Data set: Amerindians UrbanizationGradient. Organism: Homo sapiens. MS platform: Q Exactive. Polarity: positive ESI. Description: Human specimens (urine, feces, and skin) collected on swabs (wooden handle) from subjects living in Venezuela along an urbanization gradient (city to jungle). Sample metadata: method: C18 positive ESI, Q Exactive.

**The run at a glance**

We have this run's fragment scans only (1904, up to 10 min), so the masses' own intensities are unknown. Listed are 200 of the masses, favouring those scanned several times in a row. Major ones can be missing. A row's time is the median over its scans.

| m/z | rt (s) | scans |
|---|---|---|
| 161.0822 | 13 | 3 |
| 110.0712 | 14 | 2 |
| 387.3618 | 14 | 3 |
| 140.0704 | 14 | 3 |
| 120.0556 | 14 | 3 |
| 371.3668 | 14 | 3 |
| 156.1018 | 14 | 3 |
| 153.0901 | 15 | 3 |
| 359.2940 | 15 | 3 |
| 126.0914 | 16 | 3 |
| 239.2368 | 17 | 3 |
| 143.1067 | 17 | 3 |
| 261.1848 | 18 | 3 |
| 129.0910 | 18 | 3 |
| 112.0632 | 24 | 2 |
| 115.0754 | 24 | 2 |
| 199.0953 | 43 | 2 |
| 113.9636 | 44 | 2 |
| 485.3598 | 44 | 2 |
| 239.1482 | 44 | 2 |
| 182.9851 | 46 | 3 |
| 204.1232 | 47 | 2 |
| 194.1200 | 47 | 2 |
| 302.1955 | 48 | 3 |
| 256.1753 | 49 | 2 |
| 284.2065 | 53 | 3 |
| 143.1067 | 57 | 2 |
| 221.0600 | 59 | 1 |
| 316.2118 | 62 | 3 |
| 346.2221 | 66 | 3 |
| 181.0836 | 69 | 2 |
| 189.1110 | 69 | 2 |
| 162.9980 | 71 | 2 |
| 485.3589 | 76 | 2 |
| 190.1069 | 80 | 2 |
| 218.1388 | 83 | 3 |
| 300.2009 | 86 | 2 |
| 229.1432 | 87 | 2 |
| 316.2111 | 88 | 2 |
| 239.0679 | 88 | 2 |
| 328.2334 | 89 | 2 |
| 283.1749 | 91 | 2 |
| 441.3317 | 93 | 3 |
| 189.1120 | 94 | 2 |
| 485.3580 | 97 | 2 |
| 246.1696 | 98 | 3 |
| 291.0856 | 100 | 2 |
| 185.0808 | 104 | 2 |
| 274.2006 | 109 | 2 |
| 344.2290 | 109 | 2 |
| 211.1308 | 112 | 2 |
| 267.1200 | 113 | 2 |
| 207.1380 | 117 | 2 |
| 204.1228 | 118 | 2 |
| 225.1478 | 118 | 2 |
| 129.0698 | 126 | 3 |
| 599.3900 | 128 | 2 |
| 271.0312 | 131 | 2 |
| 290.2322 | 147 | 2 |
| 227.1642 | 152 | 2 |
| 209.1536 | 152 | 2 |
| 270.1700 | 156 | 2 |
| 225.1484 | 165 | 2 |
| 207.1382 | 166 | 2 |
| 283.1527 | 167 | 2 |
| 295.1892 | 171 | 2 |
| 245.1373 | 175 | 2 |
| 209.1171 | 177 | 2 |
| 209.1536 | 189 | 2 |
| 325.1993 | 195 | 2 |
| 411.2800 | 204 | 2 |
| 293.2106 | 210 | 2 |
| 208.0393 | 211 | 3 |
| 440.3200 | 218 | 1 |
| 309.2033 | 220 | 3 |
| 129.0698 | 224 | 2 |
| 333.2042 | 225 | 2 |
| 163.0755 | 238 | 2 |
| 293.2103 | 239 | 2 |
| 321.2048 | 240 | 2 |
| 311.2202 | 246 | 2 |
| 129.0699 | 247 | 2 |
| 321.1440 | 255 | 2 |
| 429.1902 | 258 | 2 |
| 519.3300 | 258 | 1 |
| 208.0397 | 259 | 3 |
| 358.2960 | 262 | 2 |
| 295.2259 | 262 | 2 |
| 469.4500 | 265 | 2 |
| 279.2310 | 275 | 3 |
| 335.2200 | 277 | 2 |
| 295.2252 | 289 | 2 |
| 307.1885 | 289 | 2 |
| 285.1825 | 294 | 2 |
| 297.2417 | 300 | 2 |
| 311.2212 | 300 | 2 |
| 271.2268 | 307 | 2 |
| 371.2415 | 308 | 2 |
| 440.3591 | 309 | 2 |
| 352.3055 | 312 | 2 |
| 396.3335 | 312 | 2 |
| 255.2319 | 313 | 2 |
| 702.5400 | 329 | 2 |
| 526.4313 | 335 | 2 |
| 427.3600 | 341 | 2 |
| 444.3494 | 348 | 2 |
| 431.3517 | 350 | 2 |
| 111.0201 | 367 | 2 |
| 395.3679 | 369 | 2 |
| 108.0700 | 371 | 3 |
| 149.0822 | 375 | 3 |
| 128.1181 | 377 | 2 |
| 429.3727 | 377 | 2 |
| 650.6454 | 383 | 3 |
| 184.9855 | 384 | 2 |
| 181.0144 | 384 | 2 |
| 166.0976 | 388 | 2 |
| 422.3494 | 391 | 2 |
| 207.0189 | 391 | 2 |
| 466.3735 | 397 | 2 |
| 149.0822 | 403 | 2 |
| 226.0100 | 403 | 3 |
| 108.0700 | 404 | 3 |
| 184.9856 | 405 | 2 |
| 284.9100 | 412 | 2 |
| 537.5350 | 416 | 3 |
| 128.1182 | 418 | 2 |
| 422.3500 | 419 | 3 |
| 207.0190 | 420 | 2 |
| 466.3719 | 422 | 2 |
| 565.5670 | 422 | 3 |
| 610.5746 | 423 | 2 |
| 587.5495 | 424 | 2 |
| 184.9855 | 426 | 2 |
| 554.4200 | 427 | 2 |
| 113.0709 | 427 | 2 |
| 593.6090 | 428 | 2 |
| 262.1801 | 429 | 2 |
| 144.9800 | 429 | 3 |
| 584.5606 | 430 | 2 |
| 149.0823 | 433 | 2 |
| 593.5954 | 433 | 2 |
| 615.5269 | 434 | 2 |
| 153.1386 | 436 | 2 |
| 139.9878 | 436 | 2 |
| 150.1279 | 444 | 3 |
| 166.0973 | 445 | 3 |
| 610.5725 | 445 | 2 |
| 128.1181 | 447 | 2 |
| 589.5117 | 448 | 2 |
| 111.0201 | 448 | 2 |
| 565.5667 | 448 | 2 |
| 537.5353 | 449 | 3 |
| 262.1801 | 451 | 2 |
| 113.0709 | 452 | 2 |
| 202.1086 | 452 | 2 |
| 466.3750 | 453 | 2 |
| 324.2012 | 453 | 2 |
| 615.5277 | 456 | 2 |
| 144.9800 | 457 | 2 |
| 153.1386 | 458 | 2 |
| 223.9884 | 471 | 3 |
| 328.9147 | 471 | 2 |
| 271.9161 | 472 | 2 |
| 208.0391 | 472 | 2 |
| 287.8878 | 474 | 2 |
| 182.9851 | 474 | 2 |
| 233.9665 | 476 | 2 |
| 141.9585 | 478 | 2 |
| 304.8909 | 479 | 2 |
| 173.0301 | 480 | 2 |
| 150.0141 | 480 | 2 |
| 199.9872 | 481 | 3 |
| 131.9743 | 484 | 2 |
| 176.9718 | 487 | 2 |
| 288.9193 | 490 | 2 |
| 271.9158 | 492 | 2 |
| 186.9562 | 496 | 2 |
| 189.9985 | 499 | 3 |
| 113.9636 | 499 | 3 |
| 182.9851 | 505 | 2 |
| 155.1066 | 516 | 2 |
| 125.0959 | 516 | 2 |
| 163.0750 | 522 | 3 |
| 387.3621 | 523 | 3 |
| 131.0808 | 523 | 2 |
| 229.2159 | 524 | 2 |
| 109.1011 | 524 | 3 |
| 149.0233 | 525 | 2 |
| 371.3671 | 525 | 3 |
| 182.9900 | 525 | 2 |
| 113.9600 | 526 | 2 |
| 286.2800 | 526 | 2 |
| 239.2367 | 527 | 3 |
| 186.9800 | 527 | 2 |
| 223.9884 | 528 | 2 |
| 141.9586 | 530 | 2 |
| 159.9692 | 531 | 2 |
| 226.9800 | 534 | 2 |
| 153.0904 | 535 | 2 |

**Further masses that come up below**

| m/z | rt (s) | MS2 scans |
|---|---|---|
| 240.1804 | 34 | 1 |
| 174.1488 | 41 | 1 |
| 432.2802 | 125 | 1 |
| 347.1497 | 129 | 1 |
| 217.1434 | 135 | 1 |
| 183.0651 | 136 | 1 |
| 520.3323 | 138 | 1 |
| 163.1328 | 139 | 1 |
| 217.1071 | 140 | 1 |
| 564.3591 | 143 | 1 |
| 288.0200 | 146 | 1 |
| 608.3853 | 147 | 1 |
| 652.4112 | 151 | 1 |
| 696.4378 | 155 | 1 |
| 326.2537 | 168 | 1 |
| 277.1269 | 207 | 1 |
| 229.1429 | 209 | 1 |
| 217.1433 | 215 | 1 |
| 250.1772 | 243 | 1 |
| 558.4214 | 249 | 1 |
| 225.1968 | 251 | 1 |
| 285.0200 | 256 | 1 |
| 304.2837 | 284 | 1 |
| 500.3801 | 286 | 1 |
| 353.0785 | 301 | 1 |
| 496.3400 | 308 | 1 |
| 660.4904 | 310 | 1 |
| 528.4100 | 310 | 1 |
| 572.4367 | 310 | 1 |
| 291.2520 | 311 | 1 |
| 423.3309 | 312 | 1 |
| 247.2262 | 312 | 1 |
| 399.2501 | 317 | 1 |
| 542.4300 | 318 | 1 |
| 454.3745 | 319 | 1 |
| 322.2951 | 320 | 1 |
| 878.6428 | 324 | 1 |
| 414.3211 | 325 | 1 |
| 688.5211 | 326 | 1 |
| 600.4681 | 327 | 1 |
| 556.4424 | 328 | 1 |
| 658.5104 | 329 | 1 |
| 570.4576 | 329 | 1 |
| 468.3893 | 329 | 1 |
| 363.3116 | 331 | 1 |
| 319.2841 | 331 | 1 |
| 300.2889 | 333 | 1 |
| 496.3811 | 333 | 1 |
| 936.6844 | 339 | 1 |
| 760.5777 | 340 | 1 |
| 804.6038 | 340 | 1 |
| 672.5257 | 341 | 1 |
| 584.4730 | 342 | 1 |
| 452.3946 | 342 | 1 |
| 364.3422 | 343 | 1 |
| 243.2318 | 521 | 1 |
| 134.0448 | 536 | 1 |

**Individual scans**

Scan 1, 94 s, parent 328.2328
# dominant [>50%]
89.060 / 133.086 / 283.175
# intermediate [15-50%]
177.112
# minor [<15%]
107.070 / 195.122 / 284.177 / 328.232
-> Tentatively CCOCCOCCOCCOCCOCCOCCO (C14H30O7, [M+NH4]+). Confidence 0.63. Likely class: Organooxygen compounds.
Ranked candidates for C14H30O7 [M+NH4]+:
- 63% CCOCCOCCOCCOCCOCCOCCO
- 37% other
Peak formulas, by exact mass:
- 89.060 = C4H9O2+
- 133.086 = C6H13O3+
- 177.112 = C8H17O4+
- 195.122 = C8H19O5+ loss of C6H15NO2
- 283.175 = C12H27O7+ loss of C2H7N
- 328.232 = C14H34NO7+ precursor

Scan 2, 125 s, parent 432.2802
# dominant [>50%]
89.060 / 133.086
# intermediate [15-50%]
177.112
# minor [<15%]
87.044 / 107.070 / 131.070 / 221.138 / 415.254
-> Likely Nonaethylene glycol, OCCOCCOCCOCCOCCOCCOCCOCCOCCO (C18H38O10, [M+NH4]+). Confidence 0.88. Likely class: Organooxygen compounds.
Ranked candidates for C18H38O10 [M+NH4]+:
- 88% Nonaethylene glycol, OCCOCCOCCOCCOCCOCCOCCOCCOCCO
- 12% other
Peak formulas, by exact mass:
- 87.044 = C4H7O2+
- 89.060 = C4H9O2+ (piece *CCOCCO)
- 133.086 = C6H13O3+ (piece *CCOCCOCCO)
- 177.112 = C8H17O4+ (piece *CCOCCOCCOCCO)
- 415.254 = C18H39O10+ loss of NH3

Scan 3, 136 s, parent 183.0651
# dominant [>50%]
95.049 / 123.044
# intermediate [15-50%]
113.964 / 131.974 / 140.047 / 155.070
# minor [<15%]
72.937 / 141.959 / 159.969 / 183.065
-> [M+H]+ of Syringaldehyde (C9H10O4); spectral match. COc1cc(C=O)cc(OC)c1O. Compound class: Benzenoids / Phenols.
Peak formulas, by exact mass:
- 95.049 = C6H7O+ loss of C3H4O3
- 123.044 = C7H7O2+ loss of C2H4O2
- 140.047 = C7H8O3+•
- 155.070 = C8H11O3+ loss of CO
- 183.065 = C9H11O4+ precursor

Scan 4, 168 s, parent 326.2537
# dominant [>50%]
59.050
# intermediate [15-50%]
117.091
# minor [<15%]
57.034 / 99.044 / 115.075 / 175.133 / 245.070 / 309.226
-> Likely PPG (5), CC(O)COC(C)COC(C)COC(C)COC(C)CO (C15H32O6, [M+NH4]+). Confidence 0.70. Likely class: Organooxygen compounds.
Ranked candidates for C15H32O6 [M+NH4]+:
- 70% PPG (5), CC(O)COC(C)COC(C)COC(C)COC(C)CO
- 9% OCCCOCCCOCCCOCCCOCCCO
- 3% CC(O)COCC(C)OC(C)COCC(C)OC(C)CO
- 18% other
Peak formulas, by exact mass:
- 57.034 = C3H5O+
- 59.050 = C3H7O+
- 117.091 = C6H13O2+
- 175.133 = C9H19O3+
- 309.226 = C15H33O6+ loss of NH3

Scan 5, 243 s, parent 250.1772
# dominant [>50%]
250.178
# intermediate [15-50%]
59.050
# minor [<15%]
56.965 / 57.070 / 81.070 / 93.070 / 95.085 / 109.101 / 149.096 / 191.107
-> Tentatively 13-aminotridec-8-enoic acid, NCCCCC=CCCCCCCC(=O)O or a related isomer (C13H25NO2, [M+Na]+). Another ion of the same compound would help confirm this. Confidence 0.61.
Peak formulas, by exact mass:
- 57.070 = C4H9+ loss of C9H16NNaO2
- 59.050 = C3H7O+ loss of C10H18NNaO
- 81.070 = C6H9+ loss of C7H16NNaO2
- 93.070 = C7H9+
- 95.085 = C7H11+ loss of C6H14NNaO2
- 109.101 = C8H13+ loss of C5H12NNaO2
- 149.096 = C10H13O+
- 250.178 = C13H25NNaO2+ precursor

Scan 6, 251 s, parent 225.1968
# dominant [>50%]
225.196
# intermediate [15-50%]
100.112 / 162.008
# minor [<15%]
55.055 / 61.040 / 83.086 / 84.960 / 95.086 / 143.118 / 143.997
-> Tentatively Dicyclohexylurea, O=C(NC1CCCCC1)NC1CCCCC1 or a related isomer (C13H24N2O, [M+H]+). Confidence 0.55.
Ranked candidates for C13H24N2O [M+H]+:
- 21% Dicyclohexylurea, O=C(NC1CCCCC1)NC1CCCCC1
- 79% other
Peak formulas, by exact mass:
- 55.055 = C4H7+ loss of C9H18N2O
- 83.086 = C6H11+ loss of C7H14N2O
- 95.086 = C7H11+ loss of C6H14N2O
- 100.112 = C6H14N+ loss of C7H11NO
- 143.118 = C7H15N2O+ loss of C6H10
- 225.196 = C13H25N2O+ precursor

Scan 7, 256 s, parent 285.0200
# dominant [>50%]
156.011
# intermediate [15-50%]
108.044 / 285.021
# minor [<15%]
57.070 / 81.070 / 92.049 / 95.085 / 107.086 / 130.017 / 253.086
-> Likely Sulfachloropyridazine, Nc1ccc(S(=O)(=O)Nc2ccc(Cl)nn2)cc1 (C10H9ClN4O2S, [M+H]+). Confidence 0.85. Likely class: Benzene and substituted derivatives.
Ranked candidates for C10H9ClN4O2S [M+H]+:
- 85% Sulfachloropyridazine, Nc1ccc(S(=O)(=O)Nc2ccc(Cl)nn2)cc1
- 4% Sulfaclozine, Nc1ccc(S(=O)(=O)Nc2cncc(Cl)n2)cc1
- 11% other
Peak formulas, by exact mass:
- 81.070 = C6H9+
- 92.049 = C6H6N+ (piece *c1ccc(N)cc1)
- 108.044 = C6H6NO+ loss of C4H4ClN3OS
- 130.017 = C4H5ClN3+ (piece *Nc1ccc(Cl)nn1)
- 156.011 = C6H6NO2S+ (piece *S(=O)(=O)c1ccc(N)cc1)
- 285.021 = C10H10ClN4O2S+ precursor

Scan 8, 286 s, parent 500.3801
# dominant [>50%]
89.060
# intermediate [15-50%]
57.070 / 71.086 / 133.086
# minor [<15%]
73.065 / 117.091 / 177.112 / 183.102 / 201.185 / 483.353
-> Tentatively CCCCCCCCOCCOCCOCCOCCOCCOCCOCCOCCO (C24H50O9, [M+NH4]+). Confidence 0.65. Likely class: Organooxygen compounds.
Ranked candidates for C24H50O9 [M+NH4]+:
- 65% CCCCCCCCOCCOCCOCCOCCOCCOCCOCCOCCO
- 35% other
Peak formulas, by exact mass:
- 57.070 = C4H9+
- 71.086 = C5H11+
- 73.065 = C4H9O+
- 89.060 = C4H9O2+
- 117.091 = C6H13O2+
- 133.086 = C6H13O3+
- 177.112 = C8H17O4+
- 183.102 = C10H15O3+
- 201.185 = C12H25O2+
- 483.353 = C24H51O9+ loss of NH3

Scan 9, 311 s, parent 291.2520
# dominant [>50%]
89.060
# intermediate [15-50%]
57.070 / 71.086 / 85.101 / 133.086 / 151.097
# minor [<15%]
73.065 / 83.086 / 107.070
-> Tentatively 2-[2-(2-decoxyethoxy)ethoxy]ethanol, CCCCCCCCCCOCCOCCOCCO or a related isomer (C16H34O4, [M+H]+). Confidence 0.54. Likely class: Organooxygen compounds.
Peak formulas, by exact mass:
- 57.070 = C4H9+
- 71.086 = C5H11+
- 85.101 = C6H13+
- 107.070 = C4H11O3+ loss of C12H24O
- 151.097 = C6H15O4+ loss of C10H20

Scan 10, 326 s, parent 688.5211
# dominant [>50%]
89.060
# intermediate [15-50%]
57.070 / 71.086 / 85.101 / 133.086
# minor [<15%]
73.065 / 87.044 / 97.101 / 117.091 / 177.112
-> Tentatively CCCCCCCCCCCCOCCOCCOCCOCCOCCOCCOCCOCCOCCOCCOCCO or a related isomer (C34H70O12, [M+NH4]+). Confidence 0.57. Likely class: Organooxygen compounds.
Peak formulas, by exact mass:
- 57.070 = C4H9+
- 71.086 = C5H11+
- 73.065 = C4H9O+
- 85.101 = C6H13+
- 87.044 = C4H7O2+
- 89.060 = C4H9O2+
- 97.101 = C7H13+
- 117.091 = C6H13O2+
- 133.086 = C6H13O3+
- 177.112 = C8H17O4+

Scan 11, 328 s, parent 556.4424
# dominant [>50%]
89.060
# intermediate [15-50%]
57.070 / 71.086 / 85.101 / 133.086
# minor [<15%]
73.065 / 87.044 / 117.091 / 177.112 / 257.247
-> [M+NH4]+ of C28H58O9; probably Octaethylene glycol monododecyl ether, CCCCCCCCCCCCOCCOCCOCCOCCOCCOCCOCCOCCO or a near isomer. Confidence 0.74. Likely class: Organooxygen compounds.
Peak formulas, by exact mass:
- 57.070 = C4H9+
- 71.086 = C5H11+
- 73.065 = C4H9O+
- 85.101 = C6H13+
- 87.044 = C4H7O2+
- 89.060 = C4H9O2+
- 117.091 = C6H13O2+
- 133.086 = C6H13O3+
- 177.112 = C8H17O4+
- 257.247 = C16H33O2+

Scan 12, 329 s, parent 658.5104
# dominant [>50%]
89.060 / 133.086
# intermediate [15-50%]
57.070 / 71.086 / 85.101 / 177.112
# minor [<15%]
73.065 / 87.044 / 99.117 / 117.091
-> Tentatively C13-Alcohol-10-ethoxylate, CCCCCCCCCCCCCOCCOCCOCCOCCOCCOCCOCCOCCOCCOCCO or a related isomer (C33H68O11, [M+NH4]+). Confidence 0.53. Likely class: Organooxygen compounds.
Ranked candidates for C33H68O11 [M+NH4]+:
- 38% C13-Alcohol-10-ethoxylate, CCCCCCCCCCCCCOCCOCCOCCOCCOCCOCCOCCOCCOCCOCCO
- 4% CC(C)CCCCCCCCCCOCCOCCOCCOCCOCCOCCOCCOCCOCCOCCO
- 58% other
Peak formulas, by exact mass:
- 57.070 = C4H9+
- 71.086 = C5H11+
- 73.065 = C4H9O+
- 85.101 = C6H13+
- 87.044 = C4H7O2+
- 89.060 = C4H9O2+
- 99.117 = C7H15+
- 117.091 = C6H13O2+
- 133.086 = C6H13O3+
- 177.112 = C8H17O4+

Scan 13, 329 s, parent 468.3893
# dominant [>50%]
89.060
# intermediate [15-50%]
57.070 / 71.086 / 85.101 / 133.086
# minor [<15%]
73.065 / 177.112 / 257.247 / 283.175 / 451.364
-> Tentatively Hexaethylene glycol monododecyl ether, CCCCCCCCCCCCOCCOCCOCCOCCOCCOCCO or a related isomer (C24H50O7, [M+NH4]+). Confidence 0.57. Likely class: Organooxygen compounds.
Peak formulas, by exact mass:
- 57.070 = C4H9+
- 71.086 = C5H11+
- 73.065 = C4H9O+
- 85.101 = C6H13+
- 257.247 = C16H33O2+
- 283.175 = C12H27O7+ loss of C12H27N
- 451.364 = C24H51O7+ loss of NH3

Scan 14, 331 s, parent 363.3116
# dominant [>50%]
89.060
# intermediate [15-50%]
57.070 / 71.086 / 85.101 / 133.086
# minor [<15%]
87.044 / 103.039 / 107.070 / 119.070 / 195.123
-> Tentative: 3,6,9,12-Tetraoxatetracosan-1-ol (C20H42O5, [M+H]+), CCCCCCCCCCCCOCCOCCOCCOCCO, or a close isomer. Chain isomers are possible.
Peak formulas, by exact mass:
- 57.070 = C4H9+
- 71.086 = C5H11+
- 85.101 = C6H13+
- 87.044 = C4H7O2+
- 107.070 = C4H11O3+
- 195.123 = C8H19O5+ loss of C12H24

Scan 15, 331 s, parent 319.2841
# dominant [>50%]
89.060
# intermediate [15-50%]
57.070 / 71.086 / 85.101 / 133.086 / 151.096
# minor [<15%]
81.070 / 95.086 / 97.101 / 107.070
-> C18H38O4, seen as [M+H]+. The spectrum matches Triethylene Glycol Monododecyl Ether, CCCCCCCCCCCCOCCOCCOCCO (MSI level 2). Chain, branch and double-bond positions are not determined.
Peak formulas, by exact mass:
- 57.070 = C4H9+
- 71.086 = C5H11+
- 85.101 = C6H13+
- 97.101 = C7H13+
- 107.070 = C4H11O3+
- 151.096 = C6H15O4+ loss of C12H24

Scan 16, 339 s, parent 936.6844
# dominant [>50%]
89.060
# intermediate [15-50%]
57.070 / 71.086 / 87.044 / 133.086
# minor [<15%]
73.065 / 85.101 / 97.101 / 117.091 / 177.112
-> Tentatively CCCCCCCCCCCCCCOCCOCCOCCOCCOCCOCCOCCOCCOCCOCCOCCOCCOCCOCCOCCOCCO or a related isomer (C46H94O17, [M+NH4]+). Confidence 0.52. Likely class: Organooxygen compounds.
Ranked candidates for C46H94O17 [M+NH4]+:
- 41% CCCCCCCCCCCCCCOCCOCCOCCOCCOCCOCCOCCOCCOCCOCCOCCOCCOCCOCCOCCOCCO
- 59% other
Peak formulas, by exact mass:
- 57.070 = C4H9+
- 71.086 = C5H11+
- 73.065 = C4H9O+
- 85.101 = C6H13+
- 87.044 = C4H7O2+
- 89.060 = C4H9O2+
- 97.101 = C7H13+
- 117.091 = C6H13O2+
- 133.086 = C6H13O3+
- 177.112 = C8H17O4+

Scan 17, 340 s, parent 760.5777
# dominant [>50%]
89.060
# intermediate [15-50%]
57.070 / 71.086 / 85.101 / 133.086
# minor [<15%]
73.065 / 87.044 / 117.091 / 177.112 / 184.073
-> Tentatively CCCCCCCCCCCCCCOCCOCCOCCOCCOCCOCCOCCOCCOCCOCCOCCOCCO or a related isomer (C38H78O13, [M+NH4]+). Confidence 0.53. Likely class: Organooxygen compounds.
Peak formulas, by exact mass:
- 57.070 = C4H9+
- 71.086 = C5H11+
- 73.065 = C4H9O+
- 85.101 = C6H13+
- 87.044 = C4H7O2+
- 89.060 = C4H9O2+
- 117.091 = C6H13O2+
- 133.086 = C6H13O3+
- 177.112 = C8H17O4+

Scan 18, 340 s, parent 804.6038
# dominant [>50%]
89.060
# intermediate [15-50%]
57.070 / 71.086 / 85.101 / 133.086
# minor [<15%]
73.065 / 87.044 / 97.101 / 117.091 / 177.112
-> Tentatively CCCCCCCCCCCCCCOCCOCCOCCOCCOCCOCCOCCOCCOCCOCCOCCOCCOCCO or a related isomer (C40H82O14, [M+NH4]+). Confidence 0.52.
Peak formulas, by exact mass:
- 57.070 = C4H9+
- 71.086 = C5H11+
- 73.065 = C4H9O+
- 85.101 = C6H13+
- 87.044 = C4H7O2+
- 89.060 = C4H9O2+
- 97.101 = C7H13+
- 117.091 = C6H13O2+
- 133.086 = C6H13O3+
- 177.112 = C8H17O4+

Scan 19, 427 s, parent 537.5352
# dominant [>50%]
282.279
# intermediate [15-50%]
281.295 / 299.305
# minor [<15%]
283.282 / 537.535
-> Tentatively N-[2-(hexadecanoylamino)ethyl]hexadecanamide, CCCCCCCCCCCCCCCC(=O)NCCNC(=O)CCCCCCCCCCCCCCC or a related isomer (C34H68N2O2, [M+H]+). Confidence 0.68.
Peak formulas, by exact mass:
- 281.295 = C18H37N2+
- 282.279 = C18H36NO+
- 299.305 = C18H39N2O+
- 537.535 = C34H69N2O2+ precursor

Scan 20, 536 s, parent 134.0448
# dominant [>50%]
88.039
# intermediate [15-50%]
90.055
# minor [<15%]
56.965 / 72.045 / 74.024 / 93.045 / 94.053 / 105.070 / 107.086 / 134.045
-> Tentatively Aspartic acid, NC(CC(=O)O)C(=O)O (C4H7NO4, [M+H]+). Confidence 0.69.
Ranked candidates for C4H7NO4 [M+H]+:
- 69% Aspartic acid, NC(CC(=O)O)C(=O)O
- 4% 2-(carboxyamino)propanoic acid, CC(NC(=O)O)C(=O)O
- 27% other
Peak formulas, by exact mass:
- 88.039 = C3H6NO2+ loss of CH2O2
- 90.055 = C3H8NO2+ loss of CO2
- 134.045 = C4H8NO4+ precursor

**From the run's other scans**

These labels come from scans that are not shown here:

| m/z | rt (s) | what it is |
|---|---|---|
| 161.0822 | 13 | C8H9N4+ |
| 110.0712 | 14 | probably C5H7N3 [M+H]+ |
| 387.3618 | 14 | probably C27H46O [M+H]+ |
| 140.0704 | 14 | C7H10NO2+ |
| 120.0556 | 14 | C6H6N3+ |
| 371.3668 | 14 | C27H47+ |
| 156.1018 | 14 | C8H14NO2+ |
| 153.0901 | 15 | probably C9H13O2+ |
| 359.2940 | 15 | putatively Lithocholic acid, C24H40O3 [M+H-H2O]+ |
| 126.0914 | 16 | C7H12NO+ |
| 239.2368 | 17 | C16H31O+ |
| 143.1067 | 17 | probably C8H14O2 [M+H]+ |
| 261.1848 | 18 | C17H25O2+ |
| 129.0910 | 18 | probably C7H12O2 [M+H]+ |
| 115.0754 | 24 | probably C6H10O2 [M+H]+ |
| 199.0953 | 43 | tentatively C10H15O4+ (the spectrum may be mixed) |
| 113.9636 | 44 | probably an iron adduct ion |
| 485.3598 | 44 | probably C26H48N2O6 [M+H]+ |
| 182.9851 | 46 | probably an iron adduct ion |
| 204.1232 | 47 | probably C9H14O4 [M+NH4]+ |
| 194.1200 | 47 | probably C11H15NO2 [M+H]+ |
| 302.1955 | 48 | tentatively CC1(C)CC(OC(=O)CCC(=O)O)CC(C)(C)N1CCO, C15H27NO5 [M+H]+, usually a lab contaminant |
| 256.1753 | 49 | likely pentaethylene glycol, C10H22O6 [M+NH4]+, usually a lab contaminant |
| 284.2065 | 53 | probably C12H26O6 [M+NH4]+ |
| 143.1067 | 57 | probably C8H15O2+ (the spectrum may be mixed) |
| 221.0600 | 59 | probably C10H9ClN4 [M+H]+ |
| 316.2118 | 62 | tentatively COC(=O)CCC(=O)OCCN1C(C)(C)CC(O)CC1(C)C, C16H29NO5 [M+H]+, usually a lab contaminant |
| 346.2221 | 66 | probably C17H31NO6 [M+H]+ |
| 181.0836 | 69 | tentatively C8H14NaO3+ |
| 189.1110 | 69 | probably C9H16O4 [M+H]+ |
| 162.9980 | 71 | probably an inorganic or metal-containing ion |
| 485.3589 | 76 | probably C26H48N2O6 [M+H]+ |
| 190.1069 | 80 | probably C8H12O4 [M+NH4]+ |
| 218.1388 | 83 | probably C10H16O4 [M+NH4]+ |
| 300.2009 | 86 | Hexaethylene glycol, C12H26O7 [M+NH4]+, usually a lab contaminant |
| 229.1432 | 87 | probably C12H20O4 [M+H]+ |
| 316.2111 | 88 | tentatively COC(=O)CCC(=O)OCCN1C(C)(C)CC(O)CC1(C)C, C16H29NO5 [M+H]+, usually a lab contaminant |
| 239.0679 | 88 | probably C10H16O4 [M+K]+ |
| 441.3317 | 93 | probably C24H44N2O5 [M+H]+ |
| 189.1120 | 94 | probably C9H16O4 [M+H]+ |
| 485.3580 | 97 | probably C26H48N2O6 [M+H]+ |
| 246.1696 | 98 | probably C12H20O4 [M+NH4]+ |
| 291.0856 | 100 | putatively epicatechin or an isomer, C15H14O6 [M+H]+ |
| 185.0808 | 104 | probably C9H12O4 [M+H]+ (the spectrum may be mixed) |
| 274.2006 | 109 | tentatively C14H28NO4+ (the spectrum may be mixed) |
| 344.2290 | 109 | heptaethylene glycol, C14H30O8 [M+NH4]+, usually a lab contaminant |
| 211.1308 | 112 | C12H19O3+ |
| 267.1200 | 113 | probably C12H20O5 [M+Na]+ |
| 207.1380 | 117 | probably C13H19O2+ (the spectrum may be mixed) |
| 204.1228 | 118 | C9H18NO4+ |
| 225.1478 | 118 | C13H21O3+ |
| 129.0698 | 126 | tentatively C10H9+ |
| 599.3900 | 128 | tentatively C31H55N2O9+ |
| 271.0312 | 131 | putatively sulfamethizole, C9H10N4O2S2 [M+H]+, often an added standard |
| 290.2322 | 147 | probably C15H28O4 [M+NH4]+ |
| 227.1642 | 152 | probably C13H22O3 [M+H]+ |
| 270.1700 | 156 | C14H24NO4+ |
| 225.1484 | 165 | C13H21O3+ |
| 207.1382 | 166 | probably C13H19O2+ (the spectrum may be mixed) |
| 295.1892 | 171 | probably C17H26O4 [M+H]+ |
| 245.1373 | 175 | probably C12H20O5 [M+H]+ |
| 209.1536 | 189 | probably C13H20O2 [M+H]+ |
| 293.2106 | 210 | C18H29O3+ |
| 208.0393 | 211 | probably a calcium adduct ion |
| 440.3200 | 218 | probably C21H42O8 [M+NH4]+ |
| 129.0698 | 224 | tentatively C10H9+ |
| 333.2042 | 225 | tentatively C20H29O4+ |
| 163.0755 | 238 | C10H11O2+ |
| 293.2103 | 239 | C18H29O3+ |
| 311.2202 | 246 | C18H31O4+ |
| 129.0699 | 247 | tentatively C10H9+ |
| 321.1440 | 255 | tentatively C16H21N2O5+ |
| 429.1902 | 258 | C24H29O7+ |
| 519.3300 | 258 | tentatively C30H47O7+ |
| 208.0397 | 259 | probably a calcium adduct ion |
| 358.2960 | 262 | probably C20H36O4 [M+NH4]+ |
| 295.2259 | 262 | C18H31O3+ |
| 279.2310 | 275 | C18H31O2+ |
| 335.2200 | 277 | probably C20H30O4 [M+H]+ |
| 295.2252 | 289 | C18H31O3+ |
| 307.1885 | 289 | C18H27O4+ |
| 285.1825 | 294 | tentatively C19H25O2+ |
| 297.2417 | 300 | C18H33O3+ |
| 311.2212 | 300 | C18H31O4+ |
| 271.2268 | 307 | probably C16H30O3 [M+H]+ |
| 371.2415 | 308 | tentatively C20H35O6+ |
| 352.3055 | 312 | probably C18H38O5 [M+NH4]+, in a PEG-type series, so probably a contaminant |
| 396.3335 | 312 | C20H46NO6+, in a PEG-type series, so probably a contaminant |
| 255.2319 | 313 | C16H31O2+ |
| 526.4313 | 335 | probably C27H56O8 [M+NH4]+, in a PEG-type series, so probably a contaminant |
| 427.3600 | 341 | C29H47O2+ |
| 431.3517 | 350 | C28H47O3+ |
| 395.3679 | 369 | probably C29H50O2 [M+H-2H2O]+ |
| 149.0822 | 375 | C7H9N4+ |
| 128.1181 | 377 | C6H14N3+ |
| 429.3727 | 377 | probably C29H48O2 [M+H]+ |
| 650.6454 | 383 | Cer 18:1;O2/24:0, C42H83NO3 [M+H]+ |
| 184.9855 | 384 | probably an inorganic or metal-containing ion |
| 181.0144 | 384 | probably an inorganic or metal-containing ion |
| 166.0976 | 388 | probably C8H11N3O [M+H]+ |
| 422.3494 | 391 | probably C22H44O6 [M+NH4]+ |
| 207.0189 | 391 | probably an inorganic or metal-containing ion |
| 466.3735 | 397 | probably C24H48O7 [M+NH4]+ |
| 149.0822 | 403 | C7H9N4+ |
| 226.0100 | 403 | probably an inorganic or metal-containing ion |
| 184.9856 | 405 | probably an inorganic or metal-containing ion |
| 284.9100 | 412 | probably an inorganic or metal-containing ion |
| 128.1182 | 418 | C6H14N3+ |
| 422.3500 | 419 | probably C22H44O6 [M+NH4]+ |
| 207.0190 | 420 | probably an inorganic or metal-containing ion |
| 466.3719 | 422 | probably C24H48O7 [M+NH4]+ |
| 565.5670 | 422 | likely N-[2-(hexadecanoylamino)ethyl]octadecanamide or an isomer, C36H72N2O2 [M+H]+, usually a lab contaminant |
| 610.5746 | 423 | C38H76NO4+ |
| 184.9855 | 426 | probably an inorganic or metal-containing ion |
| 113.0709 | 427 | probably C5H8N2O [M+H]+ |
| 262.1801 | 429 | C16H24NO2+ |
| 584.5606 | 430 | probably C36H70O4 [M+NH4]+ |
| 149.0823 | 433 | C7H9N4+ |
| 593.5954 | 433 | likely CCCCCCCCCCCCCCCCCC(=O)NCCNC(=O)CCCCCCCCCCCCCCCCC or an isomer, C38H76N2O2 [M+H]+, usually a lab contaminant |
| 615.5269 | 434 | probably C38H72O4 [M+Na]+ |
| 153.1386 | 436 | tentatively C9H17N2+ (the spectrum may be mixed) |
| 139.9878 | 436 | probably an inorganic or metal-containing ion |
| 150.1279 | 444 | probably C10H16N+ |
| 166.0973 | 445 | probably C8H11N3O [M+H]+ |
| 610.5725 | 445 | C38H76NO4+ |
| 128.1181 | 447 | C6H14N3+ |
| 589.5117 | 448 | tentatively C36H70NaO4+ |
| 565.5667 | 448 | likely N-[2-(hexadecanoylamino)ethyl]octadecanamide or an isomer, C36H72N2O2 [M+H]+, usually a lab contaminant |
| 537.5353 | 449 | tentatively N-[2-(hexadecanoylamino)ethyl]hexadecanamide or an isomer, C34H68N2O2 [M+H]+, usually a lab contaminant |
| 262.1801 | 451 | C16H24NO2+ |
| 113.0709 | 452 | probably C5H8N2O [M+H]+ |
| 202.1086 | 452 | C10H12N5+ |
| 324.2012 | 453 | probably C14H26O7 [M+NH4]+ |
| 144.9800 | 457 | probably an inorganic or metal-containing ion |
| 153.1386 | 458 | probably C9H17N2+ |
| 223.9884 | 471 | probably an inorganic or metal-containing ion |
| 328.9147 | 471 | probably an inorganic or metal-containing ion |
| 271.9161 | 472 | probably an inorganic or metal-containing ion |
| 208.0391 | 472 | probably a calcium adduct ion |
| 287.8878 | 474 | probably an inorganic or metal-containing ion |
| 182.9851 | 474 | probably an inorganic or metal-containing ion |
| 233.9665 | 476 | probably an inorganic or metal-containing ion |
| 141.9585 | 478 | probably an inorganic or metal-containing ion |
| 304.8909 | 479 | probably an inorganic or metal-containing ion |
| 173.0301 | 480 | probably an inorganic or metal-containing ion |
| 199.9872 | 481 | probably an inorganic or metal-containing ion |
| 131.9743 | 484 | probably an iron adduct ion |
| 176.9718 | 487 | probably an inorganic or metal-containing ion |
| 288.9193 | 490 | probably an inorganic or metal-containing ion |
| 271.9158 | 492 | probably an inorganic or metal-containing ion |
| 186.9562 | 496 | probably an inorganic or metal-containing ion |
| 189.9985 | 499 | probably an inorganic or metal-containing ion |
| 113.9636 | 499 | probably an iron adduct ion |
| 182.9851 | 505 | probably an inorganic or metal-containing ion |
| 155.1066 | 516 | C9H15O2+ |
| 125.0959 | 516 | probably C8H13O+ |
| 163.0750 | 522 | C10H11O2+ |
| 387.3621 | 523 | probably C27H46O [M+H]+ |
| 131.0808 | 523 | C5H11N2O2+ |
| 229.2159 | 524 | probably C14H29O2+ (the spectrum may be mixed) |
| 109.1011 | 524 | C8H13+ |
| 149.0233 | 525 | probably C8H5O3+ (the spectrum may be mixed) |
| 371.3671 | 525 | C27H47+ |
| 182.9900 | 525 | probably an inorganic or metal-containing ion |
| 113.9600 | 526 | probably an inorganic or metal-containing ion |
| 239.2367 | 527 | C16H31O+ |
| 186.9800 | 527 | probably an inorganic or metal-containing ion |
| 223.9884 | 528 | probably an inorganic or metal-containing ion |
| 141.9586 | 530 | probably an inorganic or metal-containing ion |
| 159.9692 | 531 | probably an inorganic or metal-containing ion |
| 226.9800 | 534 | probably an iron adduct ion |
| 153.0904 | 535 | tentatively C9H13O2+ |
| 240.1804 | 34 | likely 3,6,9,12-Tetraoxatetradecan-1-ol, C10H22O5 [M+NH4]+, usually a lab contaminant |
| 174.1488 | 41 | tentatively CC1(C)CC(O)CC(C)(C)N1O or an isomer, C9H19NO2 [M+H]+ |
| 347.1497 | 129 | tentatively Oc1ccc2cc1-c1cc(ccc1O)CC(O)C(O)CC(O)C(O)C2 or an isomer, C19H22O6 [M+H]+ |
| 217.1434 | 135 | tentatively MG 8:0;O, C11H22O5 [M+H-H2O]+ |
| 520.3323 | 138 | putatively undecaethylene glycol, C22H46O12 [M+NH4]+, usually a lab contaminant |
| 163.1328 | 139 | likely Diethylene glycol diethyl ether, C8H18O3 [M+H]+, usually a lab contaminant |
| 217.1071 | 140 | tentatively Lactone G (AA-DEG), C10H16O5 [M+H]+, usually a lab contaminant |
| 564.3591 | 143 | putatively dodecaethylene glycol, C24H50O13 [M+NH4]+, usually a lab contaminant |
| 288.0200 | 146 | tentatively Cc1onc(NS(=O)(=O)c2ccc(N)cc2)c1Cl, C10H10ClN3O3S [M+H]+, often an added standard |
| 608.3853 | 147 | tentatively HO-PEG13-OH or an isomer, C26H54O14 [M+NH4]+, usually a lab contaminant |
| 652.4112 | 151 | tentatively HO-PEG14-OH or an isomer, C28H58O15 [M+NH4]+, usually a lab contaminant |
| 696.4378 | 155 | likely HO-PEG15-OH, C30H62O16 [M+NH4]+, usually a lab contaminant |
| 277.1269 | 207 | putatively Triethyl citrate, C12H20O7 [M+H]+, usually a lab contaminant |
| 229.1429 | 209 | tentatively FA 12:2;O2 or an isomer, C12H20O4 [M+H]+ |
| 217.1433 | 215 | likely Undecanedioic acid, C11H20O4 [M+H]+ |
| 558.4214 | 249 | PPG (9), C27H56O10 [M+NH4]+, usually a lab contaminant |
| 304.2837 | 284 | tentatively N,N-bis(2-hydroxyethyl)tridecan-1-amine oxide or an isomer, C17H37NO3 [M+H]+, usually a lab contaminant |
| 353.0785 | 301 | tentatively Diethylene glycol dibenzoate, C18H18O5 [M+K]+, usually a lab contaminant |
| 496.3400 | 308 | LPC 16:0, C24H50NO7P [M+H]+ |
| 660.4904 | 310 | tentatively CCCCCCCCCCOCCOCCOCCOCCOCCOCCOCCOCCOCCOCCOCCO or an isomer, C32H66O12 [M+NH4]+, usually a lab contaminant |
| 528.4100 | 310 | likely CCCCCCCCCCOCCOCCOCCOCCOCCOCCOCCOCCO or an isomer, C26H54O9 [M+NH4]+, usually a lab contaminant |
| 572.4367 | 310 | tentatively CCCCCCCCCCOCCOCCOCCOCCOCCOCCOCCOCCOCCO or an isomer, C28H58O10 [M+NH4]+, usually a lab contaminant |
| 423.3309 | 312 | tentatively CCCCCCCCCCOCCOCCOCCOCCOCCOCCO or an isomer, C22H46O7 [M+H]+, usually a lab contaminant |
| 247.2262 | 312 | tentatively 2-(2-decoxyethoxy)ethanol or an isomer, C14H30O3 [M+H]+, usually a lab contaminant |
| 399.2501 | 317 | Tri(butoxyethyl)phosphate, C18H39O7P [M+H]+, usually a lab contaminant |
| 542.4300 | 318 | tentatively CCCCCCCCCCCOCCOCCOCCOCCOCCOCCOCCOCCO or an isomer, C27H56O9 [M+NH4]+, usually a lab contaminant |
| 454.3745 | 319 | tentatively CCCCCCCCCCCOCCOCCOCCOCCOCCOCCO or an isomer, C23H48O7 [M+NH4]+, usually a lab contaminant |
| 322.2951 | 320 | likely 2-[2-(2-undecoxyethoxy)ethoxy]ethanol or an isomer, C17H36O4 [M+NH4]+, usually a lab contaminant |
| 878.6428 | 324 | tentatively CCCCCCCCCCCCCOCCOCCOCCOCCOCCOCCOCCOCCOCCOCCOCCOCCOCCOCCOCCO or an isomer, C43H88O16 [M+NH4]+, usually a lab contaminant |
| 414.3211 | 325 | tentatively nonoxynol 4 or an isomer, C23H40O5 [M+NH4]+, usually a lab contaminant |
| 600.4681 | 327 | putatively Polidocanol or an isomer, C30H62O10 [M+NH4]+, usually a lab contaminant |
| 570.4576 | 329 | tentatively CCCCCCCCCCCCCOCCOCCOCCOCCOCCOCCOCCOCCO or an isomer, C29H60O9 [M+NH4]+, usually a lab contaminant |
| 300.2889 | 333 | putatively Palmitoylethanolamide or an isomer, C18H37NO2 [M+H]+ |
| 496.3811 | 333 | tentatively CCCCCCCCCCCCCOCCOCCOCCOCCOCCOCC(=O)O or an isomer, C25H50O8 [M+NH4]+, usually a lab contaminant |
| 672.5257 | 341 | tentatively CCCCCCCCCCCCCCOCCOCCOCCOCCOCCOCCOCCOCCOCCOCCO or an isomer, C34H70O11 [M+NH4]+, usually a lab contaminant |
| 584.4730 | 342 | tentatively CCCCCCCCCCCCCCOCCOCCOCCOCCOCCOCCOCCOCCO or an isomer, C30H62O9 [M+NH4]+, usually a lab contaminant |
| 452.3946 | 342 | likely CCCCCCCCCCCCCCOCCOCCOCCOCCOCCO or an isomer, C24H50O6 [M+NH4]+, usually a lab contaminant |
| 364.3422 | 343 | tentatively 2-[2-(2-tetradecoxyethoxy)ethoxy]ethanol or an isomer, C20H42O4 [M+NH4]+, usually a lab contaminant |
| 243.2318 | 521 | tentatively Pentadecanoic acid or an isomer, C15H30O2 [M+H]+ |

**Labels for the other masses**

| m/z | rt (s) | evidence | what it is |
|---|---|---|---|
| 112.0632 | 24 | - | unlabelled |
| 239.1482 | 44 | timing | probably [M+H]+ of the molecule that gives 256.1753 (likely pentaethylene glycol), usually a lab contaminant |
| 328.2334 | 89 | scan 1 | tentatively CCOCCOCCOCCOCCOCCOCCO, C14H30O7 [M+NH4]+, usually a lab contaminant |
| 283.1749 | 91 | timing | probably [M+H]+ of the molecule that gives 300.2009 (Hexaethylene glycol), usually a lab contaminant |
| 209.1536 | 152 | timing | probably [M+H-H2O]+ of the molecule that gives 227.1642 (C13H22O3) |
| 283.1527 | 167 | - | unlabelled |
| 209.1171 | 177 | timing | probably [M+H-2H2O]+ of the molecule that gives 245.1373 (C12H20O5) |
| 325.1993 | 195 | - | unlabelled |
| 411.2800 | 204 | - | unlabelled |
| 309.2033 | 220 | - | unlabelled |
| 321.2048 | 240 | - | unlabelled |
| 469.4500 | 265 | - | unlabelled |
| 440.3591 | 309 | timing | probably [M+NH4]+ of the molecule that gives 423.3309 (tentatively CCCCCCCCCCOCCOCCOCCOCCOCCOCCO or an isomer), usually a lab contaminant |
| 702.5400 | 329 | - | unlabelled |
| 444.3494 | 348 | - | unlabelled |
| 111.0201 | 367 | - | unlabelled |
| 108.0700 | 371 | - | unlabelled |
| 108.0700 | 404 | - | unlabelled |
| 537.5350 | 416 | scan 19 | tentatively N-[2-(hexadecanoylamino)ethyl]hexadecanamide or an isomer, C34H68N2O2 [M+H]+, usually a lab contaminant |
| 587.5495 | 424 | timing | probably [M+Na]+ of the molecule that gives 565.5670 (likely N-[2-(hexadecanoylamino)ethyl]octadecanamide or an isomer), usually a lab contaminant |
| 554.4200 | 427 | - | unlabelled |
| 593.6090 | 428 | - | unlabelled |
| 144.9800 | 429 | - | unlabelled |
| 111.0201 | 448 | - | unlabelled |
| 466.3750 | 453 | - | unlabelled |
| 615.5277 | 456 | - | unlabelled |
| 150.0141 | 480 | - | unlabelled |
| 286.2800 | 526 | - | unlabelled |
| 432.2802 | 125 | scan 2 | likely Nonaethylene glycol, C18H38O10 [M+NH4]+, usually a lab contaminant |
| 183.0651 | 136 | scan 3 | putatively Syringaldehyde, C9H10O4 [M+H]+ |
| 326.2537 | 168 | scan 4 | likely PPG (5), C15H32O6 [M+NH4]+, usually a lab contaminant |
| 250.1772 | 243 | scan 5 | tentatively 13-aminotridec-8-enoic acid or an isomer, C13H25NO2 [M+Na]+ |
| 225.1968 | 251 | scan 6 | tentatively Dicyclohexylurea or an isomer, C13H24N2O [M+H]+, usually a lab contaminant |
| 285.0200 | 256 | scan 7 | likely Sulfachloropyridazine, C10H9ClN4O2S [M+H]+, often an added standard |
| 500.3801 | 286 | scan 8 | tentatively CCCCCCCCOCCOCCOCCOCCOCCOCCOCCOCCO, C24H50O9 [M+NH4]+, usually a lab contaminant |
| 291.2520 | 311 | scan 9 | tentatively 2-[2-(2-decoxyethoxy)ethoxy]ethanol or an isomer, C16H34O4 [M+H]+, usually a lab contaminant |
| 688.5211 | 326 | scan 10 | tentatively CCCCCCCCCCCCOCCOCCOCCOCCOCCOCCOCCOCCOCCOCCOCCO or an isomer, C34H70O12 [M+NH4]+, usually a lab contaminant |
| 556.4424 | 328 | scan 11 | likely Octaethylene glycol monododecyl ether or an isomer, C28H58O9 [M+NH4]+, usually a lab contaminant |
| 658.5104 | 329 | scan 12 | tentatively C13-Alcohol-10-ethoxylate or an isomer, C33H68O11 [M+NH4]+, usually a lab contaminant |
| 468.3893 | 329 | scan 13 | tentatively Hexaethylene glycol monododecyl ether or an isomer, C24H50O7 [M+NH4]+, usually a lab contaminant |
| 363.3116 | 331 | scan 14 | tentatively 3,6,9,12-Tetraoxatetracosan-1-ol or an isomer, C20H42O5 [M+H]+, usually a lab contaminant |
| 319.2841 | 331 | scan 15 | putatively Triethylene Glycol Monododecyl Ether or an isomer, C18H38O4 [M+H]+, usually a lab contaminant |
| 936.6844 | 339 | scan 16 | tentatively CCCCCCCCCCCCCCOCCOCCOCCOCCOCCOCCOCCOCCOCCOCCOCCOCCOCCOCCOCCOCCO or an isomer, C46H94O17 [M+NH4]+, usually a lab contaminant |
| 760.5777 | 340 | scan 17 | tentatively CCCCCCCCCCCCCCOCCOCCOCCOCCOCCOCCOCCOCCOCCOCCOCCOCCO or an isomer, C38H78O13 [M+NH4]+, usually a lab contaminant |
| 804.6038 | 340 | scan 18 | tentatively CCCCCCCCCCCCCCOCCOCCOCCOCCOCCOCCOCCOCCOCCOCCOCCOCCOCCO or an isomer, C40H82O14 [M+NH4]+, usually a lab contaminant |
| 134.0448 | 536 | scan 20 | tentatively Aspartic acid, C4H7NO4 [M+H]+ |

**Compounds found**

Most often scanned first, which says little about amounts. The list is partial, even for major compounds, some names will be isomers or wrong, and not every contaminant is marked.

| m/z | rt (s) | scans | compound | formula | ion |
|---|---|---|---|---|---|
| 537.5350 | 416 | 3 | tentatively N-[2-(hexadecanoylamino)ethyl]hexadecanamide or an isomer, usually a lab contaminant | C34H68N2O2 | [M+H]+ |
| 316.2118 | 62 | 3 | tentatively COC(=O)CCC(=O)OCCN1C(C)(C)CC(O)CC1(C)C, usually a lab contaminant | C16H29NO5 | [M+H]+ |
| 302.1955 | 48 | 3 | tentatively CC1(C)CC(OC(=O)CCC(=O)O)CC(C)(C)N1CCO, usually a lab contaminant | C15H27NO5 | [M+H]+ |
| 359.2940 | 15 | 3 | putatively Lithocholic acid | C24H40O3 | [M+H-H2O]+ |
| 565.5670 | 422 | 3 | likely N-[2-(hexadecanoylamino)ethyl]octadecanamide or an isomer, usually a lab contaminant | C36H72N2O2 | [M+H]+ |
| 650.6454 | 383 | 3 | Cer 18:1;O2/24:0 | C42H83NO3 | [M+H]+ |
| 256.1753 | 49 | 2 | likely pentaethylene glycol, usually a lab contaminant | C10H22O6 | [M+NH4]+ |
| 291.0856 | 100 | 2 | putatively epicatechin or an isomer | C15H14O6 | [M+H]+ |
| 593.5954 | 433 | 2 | likely CCCCCCCCCCCCCCCCCC(=O)NCCNC(=O)CCCCCCCCCCCCCCCCC or an isomer, usually a lab contaminant | C38H76N2O2 | [M+H]+ |
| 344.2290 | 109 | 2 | heptaethylene glycol, usually a lab contaminant | C14H30O8 | [M+NH4]+ |
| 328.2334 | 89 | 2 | tentatively CCOCCOCCOCCOCCOCCOCCO, usually a lab contaminant | C14H30O7 | [M+NH4]+ |
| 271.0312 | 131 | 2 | putatively sulfamethizole, often an added standard | C9H10N4O2S2 | [M+H]+ |
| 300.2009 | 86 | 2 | Hexaethylene glycol, usually a lab contaminant | C12H26O7 | [M+NH4]+ |
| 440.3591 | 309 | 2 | tentatively CCCCCCCCCCOCCOCCOCCOCCOCCOCCO or an isomer, usually a lab contaminant | C22H46O7 | probably [M+NH4]+ |
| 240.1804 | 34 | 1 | likely 3,6,9,12-Tetraoxatetradecan-1-ol, usually a lab contaminant | C10H22O5 | [M+NH4]+ |
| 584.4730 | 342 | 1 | tentatively CCCCCCCCCCCCCCOCCOCCOCCOCCOCCOCCOCCOCCO or an isomer, usually a lab contaminant | C30H62O9 | [M+NH4]+ |
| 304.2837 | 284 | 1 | tentatively N,N-bis(2-hydroxyethyl)tridecan-1-amine oxide or an isomer, usually a lab contaminant | C17H37NO3 | [M+H]+ |
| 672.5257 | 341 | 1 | tentatively CCCCCCCCCCCCCCOCCOCCOCCOCCOCCOCCOCCOCCOCCOCCO or an isomer, usually a lab contaminant | C34H70O11 | [M+NH4]+ |
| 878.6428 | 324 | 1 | tentatively CCCCCCCCCCCCCOCCOCCOCCOCCOCCOCCOCCOCCOCCOCCOCCOCCOCCOCCOCCO or an isomer, usually a lab contaminant | C43H88O16 | [M+NH4]+ |
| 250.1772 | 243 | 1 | tentatively 13-aminotridec-8-enoic acid or an isomer | C13H25NO2 | [M+Na]+ |
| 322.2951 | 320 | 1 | likely 2-[2-(2-undecoxyethoxy)ethoxy]ethanol or an isomer, usually a lab contaminant | C17H36O4 | [M+NH4]+ |
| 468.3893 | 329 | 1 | tentatively Hexaethylene glycol monododecyl ether or an isomer, usually a lab contaminant | C24H50O7 | [M+NH4]+ |
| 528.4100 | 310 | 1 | likely CCCCCCCCCCOCCOCCOCCOCCOCCOCCOCCOCCO or an isomer, usually a lab contaminant | C26H54O9 | [M+NH4]+ |
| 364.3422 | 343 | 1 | tentatively 2-[2-(2-tetradecoxyethoxy)ethoxy]ethanol or an isomer, usually a lab contaminant | C20H42O4 | [M+NH4]+ |
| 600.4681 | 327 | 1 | putatively Polidocanol or an isomer, usually a lab contaminant | C30H62O10 | [M+NH4]+ |
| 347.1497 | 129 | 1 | tentatively Oc1ccc2cc1-c1cc(ccc1O)CC(O)C(O)CC(O)C(O)C2 or an isomer | C19H22O6 | [M+H]+ |
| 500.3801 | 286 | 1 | tentatively CCCCCCCCOCCOCCOCCOCCOCCOCCOCCOCCO, usually a lab contaminant | C24H50O9 | [M+NH4]+ |
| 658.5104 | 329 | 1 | tentatively C13-Alcohol-10-ethoxylate or an isomer, usually a lab contaminant | C33H68O11 | [M+NH4]+ |
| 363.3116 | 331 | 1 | tentatively 3,6,9,12-Tetraoxatetracosan-1-ol or an isomer, usually a lab contaminant | C20H42O5 | [M+H]+ |
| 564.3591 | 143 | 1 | putatively dodecaethylene glycol, usually a lab contaminant | C24H50O13 | [M+NH4]+ |
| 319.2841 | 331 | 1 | putatively Triethylene Glycol Monododecyl Ether or an isomer, usually a lab contaminant | C18H38O4 | [M+H]+ |
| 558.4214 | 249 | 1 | PPG (9), usually a lab contaminant | C27H56O10 | [M+NH4]+ |
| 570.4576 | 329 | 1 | tentatively CCCCCCCCCCCCCOCCOCCOCCOCCOCCOCCOCCOCCO or an isomer, usually a lab contaminant | C29H60O9 | [M+NH4]+ |
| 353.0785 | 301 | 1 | tentatively Diethylene glycol dibenzoate, usually a lab contaminant | C18H18O5 | [M+K]+ |
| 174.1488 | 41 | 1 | tentatively CC1(C)CC(O)CC(C)(C)N1O or an isomer | C9H19NO2 | [M+H]+ |
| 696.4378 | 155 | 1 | likely HO-PEG15-OH, usually a lab contaminant | C30H62O16 | [M+NH4]+ |
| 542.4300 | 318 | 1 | tentatively CCCCCCCCCCCOCCOCCOCCOCCOCCOCCOCCOCCO or an isomer, usually a lab contaminant | C27H56O9 | [M+NH4]+ |
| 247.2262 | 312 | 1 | tentatively 2-(2-decoxyethoxy)ethanol or an isomer, usually a lab contaminant | C14H30O3 | [M+H]+ |
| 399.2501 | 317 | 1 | Tri(butoxyethyl)phosphate, usually a lab contaminant | C18H39O7P | [M+H]+ |
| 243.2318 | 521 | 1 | tentatively Pentadecanoic acid or an isomer | C15H30O2 | [M+H]+ |
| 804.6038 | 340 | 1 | tentatively CCCCCCCCCCCCCCOCCOCCOCCOCCOCCOCCOCCOCCOCCOCCOCCOCCOCCO or an isomer, usually a lab contaminant | C40H82O14 | [M+NH4]+ |
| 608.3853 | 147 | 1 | tentatively HO-PEG13-OH or an isomer, usually a lab contaminant | C26H54O14 | [M+NH4]+ |
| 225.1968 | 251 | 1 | tentatively Dicyclohexylurea or an isomer, usually a lab contaminant | C13H24N2O | [M+H]+ |
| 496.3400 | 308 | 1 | LPC 16:0 | C24H50NO7P | [M+H]+ |
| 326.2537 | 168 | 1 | likely PPG (5), usually a lab contaminant | C15H32O6 | [M+NH4]+ |
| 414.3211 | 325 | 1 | tentatively nonoxynol 4 or an isomer, usually a lab contaminant | C23H40O5 | [M+NH4]+ |
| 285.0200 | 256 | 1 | likely Sulfachloropyridazine, often an added standard | C10H9ClN4O2S | [M+H]+ |
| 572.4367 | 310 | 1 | tentatively CCCCCCCCCCOCCOCCOCCOCCOCCOCCOCCOCCOCCO or an isomer, usually a lab contaminant | C28H58O10 | [M+NH4]+ |
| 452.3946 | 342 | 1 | likely CCCCCCCCCCCCCCOCCOCCOCCOCCOCCO or an isomer, usually a lab contaminant | C24H50O6 | [M+NH4]+ |
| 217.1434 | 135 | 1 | tentatively MG 8:0;O | C11H22O5 | [M+H-H2O]+ |
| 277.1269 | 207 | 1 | putatively Triethyl citrate, usually a lab contaminant | C12H20O7 | [M+H]+ |
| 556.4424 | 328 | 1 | likely Octaethylene glycol monododecyl ether or an isomer, usually a lab contaminant | C28H58O9 | [M+NH4]+ |
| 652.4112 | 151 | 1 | tentatively HO-PEG14-OH or an isomer, usually a lab contaminant | C28H58O15 | [M+NH4]+ |
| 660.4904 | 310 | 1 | tentatively CCCCCCCCCCOCCOCCOCCOCCOCCOCCOCCOCCOCCOCCOCCO or an isomer, usually a lab contaminant | C32H66O12 | [M+NH4]+ |
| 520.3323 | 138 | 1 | putatively undecaethylene glycol, usually a lab contaminant | C22H46O12 | [M+NH4]+ |
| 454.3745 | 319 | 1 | tentatively CCCCCCCCCCCOCCOCCOCCOCCOCCOCCO or an isomer, usually a lab contaminant | C23H48O7 | [M+NH4]+ |
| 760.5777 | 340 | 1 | tentatively CCCCCCCCCCCCCCOCCOCCOCCOCCOCCOCCOCCOCCOCCOCCOCCOCCO or an isomer, usually a lab contaminant | C38H78O13 | [M+NH4]+ |
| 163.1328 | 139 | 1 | likely Diethylene glycol diethyl ether, usually a lab contaminant | C8H18O3 | [M+H]+ |
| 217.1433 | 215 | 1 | likely Undecanedioic acid | C11H20O4 | [M+H]+ |
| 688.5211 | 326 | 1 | tentatively CCCCCCCCCCCCOCCOCCOCCOCCOCCOCCOCCOCCOCCOCCOCCO or an isomer, usually a lab contaminant | C34H70O12 | [M+NH4]+ |
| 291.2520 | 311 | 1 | tentatively 2-[2-(2-decoxyethoxy)ethoxy]ethanol or an isomer, usually a lab contaminant | C16H34O4 | [M+H]+ |
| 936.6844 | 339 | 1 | tentatively CCCCCCCCCCCCCCOCCOCCOCCOCCOCCOCCOCCOCCOCCOCCOCCOCCOCCOCCOCCOCCO or an isomer, usually a lab contaminant | C46H94O17 | [M+NH4]+ |
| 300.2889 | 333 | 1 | putatively Palmitoylethanolamide or an isomer | C18H37NO2 | [M+H]+ |
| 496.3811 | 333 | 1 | tentatively CCCCCCCCCCCCCOCCOCCOCCOCCOCCOCC(=O)O or an isomer, usually a lab contaminant | C25H50O8 | [M+NH4]+ |
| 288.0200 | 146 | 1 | tentatively Cc1onc(NS(=O)(=O)c2ccc(N)cc2)c1Cl, often an added standard | C10H10ClN3O3S | [M+H]+ |
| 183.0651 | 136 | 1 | putatively Syringaldehyde | C9H10O4 | [M+H]+ |
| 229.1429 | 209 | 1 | tentatively FA 12:2;O2 or an isomer | C12H20O4 | [M+H]+ |
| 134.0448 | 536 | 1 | tentatively Aspartic acid | C4H7NO4 | [M+H]+ |
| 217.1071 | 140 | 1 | tentatively Lactone G (AA-DEG), usually a lab contaminant | C10H16O5 | [M+H]+ |
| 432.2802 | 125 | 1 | likely Nonaethylene glycol, usually a lab contaminant | C18H38O10 | [M+NH4]+ |